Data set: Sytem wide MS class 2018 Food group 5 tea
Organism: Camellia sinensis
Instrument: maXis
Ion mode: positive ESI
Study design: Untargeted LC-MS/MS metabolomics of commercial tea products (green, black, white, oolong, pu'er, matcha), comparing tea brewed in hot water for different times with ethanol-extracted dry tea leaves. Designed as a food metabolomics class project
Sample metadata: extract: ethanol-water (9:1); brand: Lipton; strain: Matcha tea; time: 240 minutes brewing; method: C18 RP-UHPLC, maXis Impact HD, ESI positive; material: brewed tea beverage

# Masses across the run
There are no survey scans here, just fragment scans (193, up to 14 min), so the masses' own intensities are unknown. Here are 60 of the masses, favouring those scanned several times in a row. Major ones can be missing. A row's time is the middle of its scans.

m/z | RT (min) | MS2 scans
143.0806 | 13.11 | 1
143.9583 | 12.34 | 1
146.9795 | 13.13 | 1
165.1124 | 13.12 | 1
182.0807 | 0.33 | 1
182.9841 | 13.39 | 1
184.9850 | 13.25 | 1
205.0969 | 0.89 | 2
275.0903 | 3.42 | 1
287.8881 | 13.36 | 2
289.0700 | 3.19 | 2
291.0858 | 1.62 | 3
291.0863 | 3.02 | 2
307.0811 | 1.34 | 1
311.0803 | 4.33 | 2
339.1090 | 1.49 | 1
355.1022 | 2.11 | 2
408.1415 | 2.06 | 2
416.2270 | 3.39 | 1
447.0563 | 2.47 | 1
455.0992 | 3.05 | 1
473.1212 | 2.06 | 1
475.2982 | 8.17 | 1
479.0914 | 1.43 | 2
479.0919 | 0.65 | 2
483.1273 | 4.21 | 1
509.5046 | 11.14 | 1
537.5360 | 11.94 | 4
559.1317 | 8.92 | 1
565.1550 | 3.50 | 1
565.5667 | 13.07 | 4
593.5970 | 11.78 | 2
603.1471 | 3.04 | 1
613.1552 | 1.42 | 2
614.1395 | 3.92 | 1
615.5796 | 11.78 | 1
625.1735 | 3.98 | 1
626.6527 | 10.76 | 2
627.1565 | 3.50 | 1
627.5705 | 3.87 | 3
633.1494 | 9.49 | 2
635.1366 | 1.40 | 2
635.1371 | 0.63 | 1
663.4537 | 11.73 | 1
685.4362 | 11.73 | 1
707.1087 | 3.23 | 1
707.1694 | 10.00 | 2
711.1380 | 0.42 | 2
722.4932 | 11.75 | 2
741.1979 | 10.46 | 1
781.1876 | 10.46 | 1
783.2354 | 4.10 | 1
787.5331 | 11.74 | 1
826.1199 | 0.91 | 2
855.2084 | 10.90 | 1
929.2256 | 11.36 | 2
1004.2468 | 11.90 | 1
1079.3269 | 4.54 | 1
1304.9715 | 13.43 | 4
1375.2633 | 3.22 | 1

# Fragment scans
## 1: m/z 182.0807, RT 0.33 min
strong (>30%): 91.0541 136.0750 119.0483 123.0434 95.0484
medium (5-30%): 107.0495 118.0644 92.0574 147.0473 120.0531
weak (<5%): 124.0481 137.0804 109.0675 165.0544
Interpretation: [M+H]+, C9H11NO3, NC(Cc1ccc(O)cc1)C(=O)O, Tyrosine [level 2] Alternative with the same formula: 3-Hydroxyphenylalanine (NC(Cc1cccc(O)c1)C(=O)O).
Peak assignments: m/z 91.0541 C7H7+ (C2H5NO3 lost); m/z 95.0484 C6H7O+ (C3H5NO2 lost); m/z 107.0495 C7H7O+ (C2H5NO2 lost); m/z 118.0644 C8H8N+ (CH2O2 + H2O lost); m/z 119.0483 C8H7O+ (CH5NO2 lost); m/z 123.0434 C7H7O2+ (C2H5NO lost); m/z 136.0750 C8H10NO+ (CH2O2 lost); m/z 165.0544 C9H9O3+ (NH3 lost)

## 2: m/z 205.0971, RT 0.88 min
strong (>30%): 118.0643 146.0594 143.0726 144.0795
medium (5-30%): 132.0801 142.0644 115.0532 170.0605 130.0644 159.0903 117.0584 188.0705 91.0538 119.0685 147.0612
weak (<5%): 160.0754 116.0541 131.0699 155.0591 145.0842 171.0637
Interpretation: [M+H]+ of Tryptophan (C11H12N2O2); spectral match. NC(Cc1c[nH]c2ccccc12)C(=O)O.
Peak assignments: m/z 91.0538 C7H7+; m/z 115.0532 C9H7+ (C2H6N2O2 lost); m/z 118.0643 C8H8N+ (piece *c1c[nH]c2ccccc12); m/z 130.0644 C9H8N+ indolylmethyl (quinolinium); m/z 132.0801 C9H10N+ (piece *Cc1c[nH]c2ccccc12); m/z 142.0644 C10H8N+ (CH5NO2 lost); m/z 143.0726 C10H9N+•; m/z 144.0795 C10H10N+ (CH3NO2 lost); m/z 146.0594 C9H8NO+ (C2H5NO lost); m/z 159.0903 C10H11N2+ tryptophan immonium; m/z 170.0605 C11H8NO+ (H2O + NH3 lost); m/z 188.0705 C11H10NO2+ (NH3 lost)

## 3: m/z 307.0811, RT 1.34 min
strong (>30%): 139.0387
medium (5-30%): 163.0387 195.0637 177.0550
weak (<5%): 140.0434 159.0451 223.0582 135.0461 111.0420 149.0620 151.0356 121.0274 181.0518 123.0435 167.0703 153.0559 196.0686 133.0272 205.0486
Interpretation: [M+H]+, C15H14O7, OC1Cc2c(O)cc(O)cc2OC1c1cc(O)c(O)c(O)c1, Epigallocatechin [level 2].
Peak assignments: m/z 123.0435 C7H7O2+; m/z 133.0272 C8H5O2+; m/z 139.0387 C7H7O3+; m/z 163.0387 C9H7O3+; m/z 167.0703 C9H11O3+; m/z 177.0550 C10H9O3+; m/z 195.0637 C10H11O4+; m/z 205.0486 C11H9O4+; m/z 223.0582 C11H11O5+ (C4H4O2 lost)

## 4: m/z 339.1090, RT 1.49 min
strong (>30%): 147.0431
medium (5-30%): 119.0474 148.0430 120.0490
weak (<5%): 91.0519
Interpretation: [M+H]+ of 1,3,4-trihydroxy-5-[(E)-3-(4-hydroxyphenyl)prop-2-enoyl]oxycyclohexane-1-carboxylic acid (C16H18O8); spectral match. O=C(C=Cc1ccc(O)cc1)OC1CC(O)(C(=O)O)CC(O)C1O Could also be 4-P-Coumaroylquinic acid (O=C(C=Cc1ccc(O)cc1)OC1C(O)CC(O)(C(=O)O)CC1O).
Peak assignments: m/z 147.0431 C9H7O2+

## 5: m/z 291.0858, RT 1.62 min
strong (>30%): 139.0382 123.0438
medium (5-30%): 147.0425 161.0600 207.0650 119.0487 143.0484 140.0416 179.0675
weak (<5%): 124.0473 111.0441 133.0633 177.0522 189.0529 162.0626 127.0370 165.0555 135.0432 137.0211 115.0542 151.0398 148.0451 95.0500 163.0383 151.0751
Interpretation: epicatechin, C15H14O6, [M+H]+, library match (level 2). SMILES C1(O)Cc2c(O)cc(O)cc2OC1c1ccc(O)c(O)c1 The isomer 3`,4,4`,5,7-Pentahydroxyflavan (Oc1cc(O)c2c(c1)OC(c1ccc(O)c(O)c1)CC2O) fits about as well.
Peak assignments: m/z 111.0441 C6H7O2+; m/z 115.0542 C9H7+; m/z 119.0487 C8H7O+; m/z 123.0438 C7H7O2+; m/z 133.0633 C9H9O+; m/z 135.0432 C8H7O2+; m/z 139.0382 C7H7O3+; m/z 143.0484 C10H7O+; m/z 147.0425 C9H7O2+; m/z 161.0600 C10H9O2+; m/z 163.0383 C9H7O3+; m/z 189.0529 C11H9O3+; m/z 207.0650 C11H11O4+ (C4H4O2 lost)

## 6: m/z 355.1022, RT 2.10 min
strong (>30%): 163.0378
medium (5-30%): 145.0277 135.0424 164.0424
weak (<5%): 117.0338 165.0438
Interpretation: [M+H]+, C16H18O9, O=C(C=Cc1ccc(O)c(O)c1)OC1CC(O)(C(=O)O)CC(O)C1O, Chlorogenic Acid [level 2] Alternative with the same formula: Cryptochlorogenic acid (O=C(C=Cc1ccc(O)c(O)c1)OC1C(O)CC(O)(C(=O)O)CC1O).
Peak assignments: m/z 117.0338 C8H5O+; m/z 135.0424 C8H7O2+; m/z 145.0277 C9H5O2+; m/z 163.0378 C9H7O3+

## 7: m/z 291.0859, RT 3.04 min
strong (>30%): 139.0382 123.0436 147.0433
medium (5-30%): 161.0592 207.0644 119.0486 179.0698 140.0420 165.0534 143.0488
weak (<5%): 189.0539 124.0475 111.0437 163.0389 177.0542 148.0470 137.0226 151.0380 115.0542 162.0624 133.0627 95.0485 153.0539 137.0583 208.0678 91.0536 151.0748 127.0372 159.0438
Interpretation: Neutral formula C15H14O6 ([M+H]+); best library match epicatechin, SMILES c1cc(O)c(O)cc1C1Oc2cc(O)cc(O)c2CC1O. Ambiguous: 3`,4,4`,5,7-Pentahydroxyflavan (Oc1cc(O)c2c(c1)OC(c1ccc(O)c(O)c1)CC2O) fits too.
Peak assignments: m/z 111.0437 C6H7O2+; m/z 115.0542 C9H7+; m/z 119.0486 C8H7O+; m/z 123.0436 C7H7O2+; m/z 137.0226 C7H5O3+; m/z 139.0382 C7H7O3+; m/z 143.0488 C10H7O+; m/z 147.0433 C9H7O2+; m/z 151.0380 C8H7O3+; m/z 153.0539 C8H9O3+; m/z 159.0438 C10H7O2+; m/z 161.0592 C10H9O2+; m/z 163.0389 C9H7O3+; m/z 165.0534 C9H9O3+; m/z 177.0542 C10H9O3+; m/z 179.0698 C10H11O3+; m/z 189.0539 C11H9O3+; m/z 207.0644 C11H11O4+ (C4H4O2 lost)

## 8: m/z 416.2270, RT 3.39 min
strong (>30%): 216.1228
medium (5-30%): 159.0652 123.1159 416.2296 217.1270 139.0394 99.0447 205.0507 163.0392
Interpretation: Ion C20H34NO8+, likely [M+H]+ of C20H33NO8; structure open.
Chance of each structure for C20H33NO8 [M+H]+: COC(=O)CCC(=O)OCCN1C(C)(C)CC(OC(=O)CCC(=O)O)CC1(C)C (in silico) 13%; none of these 87%
Peak assignments: m/z 99.0447 C5H7O2+; m/z 123.1159 C9H15+; m/z 139.0394 C7H7O3+; m/z 159.0652 C7H11O4+; m/z 163.0392 C9H7O3+; m/z 216.1228 C10H18NO4+; m/z 416.2296 precursor

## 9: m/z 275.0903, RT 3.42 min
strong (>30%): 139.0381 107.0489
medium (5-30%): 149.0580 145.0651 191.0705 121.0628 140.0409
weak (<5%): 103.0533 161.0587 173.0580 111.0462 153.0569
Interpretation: [M+H]+, C15H14O5, Oc1ccc(C2Oc3cc(O)cc(O)c3CC2O)cc1, Afzelechin [level 2].
Peak assignments: m/z 103.0533 C8H7+; m/z 107.0489 C7H7O+ hydroxybenzyl; m/z 139.0381 C7H7O3+; m/z 145.0651 C10H9O+; m/z 149.0580 C9H9O2+; m/z 161.0587 C10H9O2+; m/z 173.0580 C11H9O2+; m/z 191.0705 C11H11O3+ (C4H4O2 lost)

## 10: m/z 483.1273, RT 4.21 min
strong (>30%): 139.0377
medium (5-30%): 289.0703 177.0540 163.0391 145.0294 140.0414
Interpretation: Tentatively Epigallocatechin-3-O-ferulate, COc1cc(C=CC(=O)OC2Cc3c(O)cc(O)cc3OC2c2cc(O)c(O)c(O)c2)ccc1O or a related isomer (C25H22O10, [M+H]+).
Chance of each structure for C25H22O10 [M+H]+: Epigallocatechin-3-O-ferulate, COc1cc(C=CC(=O)OC2Cc3c(O)cc(O)cc3OC2c2cc(O)c(O)c(O)c2)ccc1O 36%; none of these 64%
Peak assignments: m/z 139.0377 C7H7O3+; m/z 163.0391 C9H7O3+; m/z 177.0540 C10H9O3+; m/z 289.0703 C15H13O6+

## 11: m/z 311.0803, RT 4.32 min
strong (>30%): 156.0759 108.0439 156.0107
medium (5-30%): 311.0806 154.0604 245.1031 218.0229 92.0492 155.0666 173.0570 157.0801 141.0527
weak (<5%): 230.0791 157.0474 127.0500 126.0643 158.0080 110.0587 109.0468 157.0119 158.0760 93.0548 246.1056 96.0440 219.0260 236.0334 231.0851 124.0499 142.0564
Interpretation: [M+H]+ of C12H14N4O4S, probably Sulfadimethoxine, COc1cc(NS(=O)(=O)c2ccc(N)cc2)nc(OC)n1.
Chance of each structure for C12H14N4O4S [M+H]+: Sulfadimethoxine, COc1cc(NS(=O)(=O)c2ccc(N)cc2)nc(OC)n1 79%; sulphamoprine, COc1cc(OC)nc(NS(=O)(=O)c2ccc(N)cc2)n1 9%; Sulfadoxine, COc1ncnc(NS(=O)(=O)c2ccc(N)cc2)c1OC 5%; none of these 7%
Peak assignments: m/z 92.0492 C6H6N+ (piece *c1ccc(N)cc1); m/z 108.0439 C6H6NO+; m/z 154.0604 C6H8N3O2+ (piece *Nc1cc(OC)nc(OC)n1); m/z 156.0107 C6H6NO2S+ (piece *S(=O)(=O)c1ccc(N)cc1); m/z 156.0759 C6H10N3O2+ (piece *Nc1cc(OC)nc(OC)n1); m/z 218.0229 C6H8N3O4S+ (piece *S(=O)(=O)Nc1cc(OC)nc(OC)n1); m/z 245.1031 C12H13N4O2+ (H2O2S lost); m/z 311.0806 precursor

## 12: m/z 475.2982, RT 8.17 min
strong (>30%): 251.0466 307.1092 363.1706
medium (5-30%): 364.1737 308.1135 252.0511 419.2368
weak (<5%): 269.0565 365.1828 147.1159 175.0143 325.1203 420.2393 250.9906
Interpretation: Ion C28H44O4P+, likely [M+H]+ of C28H43O4P; structure open. Class: Organic phosphoric acids and derivatives.
Peak assignments: m/z 307.1092 C16H20O4P+; m/z 363.1706 C20H28O4P+

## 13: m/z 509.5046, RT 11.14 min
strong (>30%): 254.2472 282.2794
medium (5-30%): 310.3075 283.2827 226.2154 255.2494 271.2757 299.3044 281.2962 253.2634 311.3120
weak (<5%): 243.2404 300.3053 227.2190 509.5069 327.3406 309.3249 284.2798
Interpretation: Tentatively N-[2-(tetradecanoylamino)ethyl]hexadecanamide, CCCCCCCCCCCCCCCC(=O)NCCNC(=O)CCCCCCCCCCCCC or a related isomer (C32H64N2O2, [M+H]+). Class: Fatty Acyls.
Peak assignments: m/z 226.2154 C14H28NO+; m/z 253.2634 C16H33N2+; m/z 254.2472 C16H32NO+; m/z 281.2962 C18H37N2+; m/z 282.2794 C18H36NO+; m/z 299.3044 C18H39N2O+; m/z 310.3075 C20H40NO+; m/z 509.5069 precursor

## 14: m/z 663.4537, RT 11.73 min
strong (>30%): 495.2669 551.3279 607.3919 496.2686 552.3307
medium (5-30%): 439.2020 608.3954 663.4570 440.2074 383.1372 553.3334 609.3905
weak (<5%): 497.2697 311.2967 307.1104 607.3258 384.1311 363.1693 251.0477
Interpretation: C42H63O4P, seen as [M+H]+. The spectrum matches Tris(2,4-di-tert-butylphenyl)phosphate, CC(C)(C)c1ccc(OP(=O)(Oc2ccc(C(C)(C)C)cc2C(C)(C)C)Oc2ccc(C(C)(C)C)cc2C(C)(C)C)c(C(C)(C)C)c1 (MSI level 2).
Peak assignments: m/z 383.1372 C22H24O4P+; m/z 439.2020 C26H32O4P+; m/z 495.2669 C30H40O4P+; m/z 551.3279 C34H48O4P+; m/z 607.3919 C38H56O4P+ (C4H8 lost); m/z 663.4570 precursor

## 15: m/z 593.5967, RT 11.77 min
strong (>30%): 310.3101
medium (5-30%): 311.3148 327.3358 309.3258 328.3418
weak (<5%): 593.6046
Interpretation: [M+H]+ of C38H76N2O2; probably CCCCCCCCCCCCCCCCCC(=O)NCCNC(=O)CCCCCCCCCCCCCCCCC or a near isomer.
Peak assignments: m/z 309.3258 C20H41N2+; m/z 310.3101 C20H40NO+; m/z 327.3358 C20H43N2O+

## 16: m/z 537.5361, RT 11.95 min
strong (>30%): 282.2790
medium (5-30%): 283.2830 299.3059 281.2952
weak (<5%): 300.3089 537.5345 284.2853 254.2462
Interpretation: Tentatively N-[2-(hexadecanoylamino)ethyl]hexadecanamide, CCCCCCCCCCCCCCCC(=O)NCCNC(=O)CCCCCCCCCCCCCCC or a related isomer (C34H68N2O2, [M+H]+).
Peak assignments: m/z 281.2952 C18H37N2+; m/z 282.2790 C18H36NO+; m/z 299.3059 C18H39N2O+; m/z 537.5345 precursor

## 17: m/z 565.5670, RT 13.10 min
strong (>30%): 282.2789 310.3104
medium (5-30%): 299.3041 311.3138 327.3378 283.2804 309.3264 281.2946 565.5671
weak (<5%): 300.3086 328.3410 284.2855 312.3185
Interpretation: [M+H]+ of C36H72N2O2; probably N-[2-(hexadecanoylamino)ethyl]octadecanamide, CCCCCCCCCCCCCCCCCC(=O)NCCNC(=O)CCCCCCCCCCCCCCC or a near isomer. Class: Fatty Acyls.
Peak assignments: m/z 281.2946 C18H37N2+; m/z 282.2789 C18H36NO+; m/z 299.3041 C18H39N2O+; m/z 309.3264 C20H41N2+; m/z 310.3104 C20H40NO+; m/z 327.3378 C20H43N2O+; m/z 565.5671 precursor

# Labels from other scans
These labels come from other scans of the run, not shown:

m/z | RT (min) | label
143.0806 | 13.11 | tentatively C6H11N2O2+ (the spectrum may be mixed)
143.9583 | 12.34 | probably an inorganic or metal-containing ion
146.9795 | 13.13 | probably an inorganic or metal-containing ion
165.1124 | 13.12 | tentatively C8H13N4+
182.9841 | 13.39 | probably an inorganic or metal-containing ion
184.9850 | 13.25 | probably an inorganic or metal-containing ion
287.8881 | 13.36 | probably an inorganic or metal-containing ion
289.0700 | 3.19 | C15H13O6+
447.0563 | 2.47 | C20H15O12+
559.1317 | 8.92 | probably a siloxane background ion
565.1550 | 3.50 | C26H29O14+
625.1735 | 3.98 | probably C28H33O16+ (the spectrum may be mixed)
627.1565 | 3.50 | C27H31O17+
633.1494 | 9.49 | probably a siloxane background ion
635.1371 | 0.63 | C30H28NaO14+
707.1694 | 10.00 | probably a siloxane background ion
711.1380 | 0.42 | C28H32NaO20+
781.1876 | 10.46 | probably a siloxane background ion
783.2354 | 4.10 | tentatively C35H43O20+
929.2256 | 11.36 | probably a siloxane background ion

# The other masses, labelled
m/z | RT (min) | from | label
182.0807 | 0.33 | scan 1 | putatively Tyrosine or an isomer, C9H11NO3 [M+H]+
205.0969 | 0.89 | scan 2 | putatively Tryptophan, C11H12N2O2 [M+H]+
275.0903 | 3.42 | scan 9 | putatively Afzelechin, C15H14O5 [M+H]+
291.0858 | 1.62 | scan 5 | putatively epicatechin or an isomer, C15H14O6 [M+H]+
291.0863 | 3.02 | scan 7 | putatively epicatechin or an isomer, C15H14O6 [M+H]+
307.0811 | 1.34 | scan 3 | putatively Epigallocatechin, C15H14O7 [M+H]+
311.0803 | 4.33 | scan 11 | likely Sulfadimethoxine, C12H14N4O4S [M+H]+, often an added standard
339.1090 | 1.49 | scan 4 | putatively 1,3,4-trihydroxy-5-[(E)-3-(4-hydroxyphenyl)prop-2-enoyl]oxycyclohexane-1-carboxylic acid or an isomer, C16H18O8 [M+H]+
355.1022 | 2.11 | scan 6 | putatively Chlorogenic Acid or an isomer, C16H18O9 [M+H]+
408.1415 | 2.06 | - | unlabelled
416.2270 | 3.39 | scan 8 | probably C20H33NO8 [M+H]+
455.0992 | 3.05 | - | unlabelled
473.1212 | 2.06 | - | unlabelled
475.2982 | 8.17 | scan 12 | probably C28H43O4P [M+H]+
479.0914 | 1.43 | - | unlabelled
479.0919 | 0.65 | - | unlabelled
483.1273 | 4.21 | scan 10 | tentatively Epigallocatechin-3-O-ferulate or an isomer, C25H22O10 [M+H]+
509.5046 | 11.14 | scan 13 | tentatively N-[2-(tetradecanoylamino)ethyl]hexadecanamide or an isomer, C32H64N2O2 [M+H]+, usually a lab contaminant
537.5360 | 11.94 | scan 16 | tentatively N-[2-(hexadecanoylamino)ethyl]hexadecanamide or an isomer, C34H68N2O2 [M+H]+, usually a lab contaminant
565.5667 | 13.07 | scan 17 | likely N-[2-(hexadecanoylamino)ethyl]octadecanamide or an isomer, C36H72N2O2 [M+H]+, usually a lab contaminant
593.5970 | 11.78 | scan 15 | likely CCCCCCCCCCCCCCCCCC(=O)NCCNC(=O)CCCCCCCCCCCCCCCCC or an isomer, C38H76N2O2 [M+H]+, usually a lab contaminant
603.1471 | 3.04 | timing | probably [2M+Na]+ of the molecule that gives 291.0863 (putatively epicatechin or an isomer)
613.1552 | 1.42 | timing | probably [2M+H]+ of the molecule that gives 307.0811 (putatively Epigallocatechin)
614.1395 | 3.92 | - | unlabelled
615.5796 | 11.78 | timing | probably [M+Na]+ of the molecule that gives 593.5970 (C38H76N2O2), usually a lab contaminant
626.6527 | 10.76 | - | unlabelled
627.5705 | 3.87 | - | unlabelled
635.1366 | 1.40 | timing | probably [2M+Na]+ of the molecule that gives 307.0811 (putatively Epigallocatechin)
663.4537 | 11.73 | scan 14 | putatively Tris(2,4-di-tert-butylphenyl)phosphate, C42H63O4P [M+H]+, usually a lab contaminant
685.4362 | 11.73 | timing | probably [M+Na]+ of the molecule that gives 663.4537 (putatively Tris(2,4-di-tert-butylphenyl)phosphate), usually a lab contaminant
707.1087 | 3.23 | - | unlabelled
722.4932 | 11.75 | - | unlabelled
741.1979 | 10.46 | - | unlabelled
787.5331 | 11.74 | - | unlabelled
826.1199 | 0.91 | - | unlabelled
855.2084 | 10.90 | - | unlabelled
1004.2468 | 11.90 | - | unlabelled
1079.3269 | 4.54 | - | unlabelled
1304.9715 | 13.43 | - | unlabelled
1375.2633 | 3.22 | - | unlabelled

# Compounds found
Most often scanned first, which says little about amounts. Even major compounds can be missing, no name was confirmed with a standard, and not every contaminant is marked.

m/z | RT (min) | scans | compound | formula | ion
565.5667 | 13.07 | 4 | likely N-[2-(hexadecanoylamino)ethyl]octadecanamide or an isomer, usually a lab contaminant | C36H72N2O2 | [M+H]+
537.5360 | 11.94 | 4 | tentatively N-[2-(hexadecanoylamino)ethyl]hexadecanamide or an isomer, usually a lab contaminant | C34H68N2O2 | [M+H]+
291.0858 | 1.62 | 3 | putatively epicatechin or an isomer | C15H14O6 | [M+H]+
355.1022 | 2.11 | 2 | putatively Chlorogenic Acid or an isomer | C16H18O9 | [M+H]+
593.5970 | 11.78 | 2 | likely CCCCCCCCCCCCCCCCCC(=O)NCCNC(=O)CCCCCCCCCCCCCCCCC or an isomer, usually a lab contaminant | C38H76N2O2 | [M+H]+
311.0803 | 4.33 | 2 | likely Sulfadimethoxine, often an added standard | C12H14N4O4S | [M+H]+
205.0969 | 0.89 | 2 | putatively Tryptophan | C11H12N2O2 | [M+H]+
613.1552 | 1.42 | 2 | putatively Epigallocatechin | C15H14O7 | probably [2M+H]+
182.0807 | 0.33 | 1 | putatively Tyrosine or an isomer | C9H11NO3 | [M+H]+
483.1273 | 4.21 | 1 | tentatively Epigallocatechin-3-O-ferulate or an isomer | C25H22O10 | [M+H]+
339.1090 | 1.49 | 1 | putatively 1,3,4-trihydroxy-5-[(E)-3-(4-hydroxyphenyl)prop-2-enoyl]oxycyclohexane-1-carboxylic acid or an isomer | C16H18O8 | [M+H]+
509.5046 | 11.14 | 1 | tentatively N-[2-(tetradecanoylamino)ethyl]hexadecanamide or an isomer, usually a lab contaminant | C32H64N2O2 | [M+H]+
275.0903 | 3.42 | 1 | putatively Afzelechin | C15H14O5 | [M+H]+
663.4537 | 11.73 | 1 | putatively Tris(2,4-di-tert-butylphenyl)phosphate, usually a lab contaminant | C42H63O4P | [M+H]+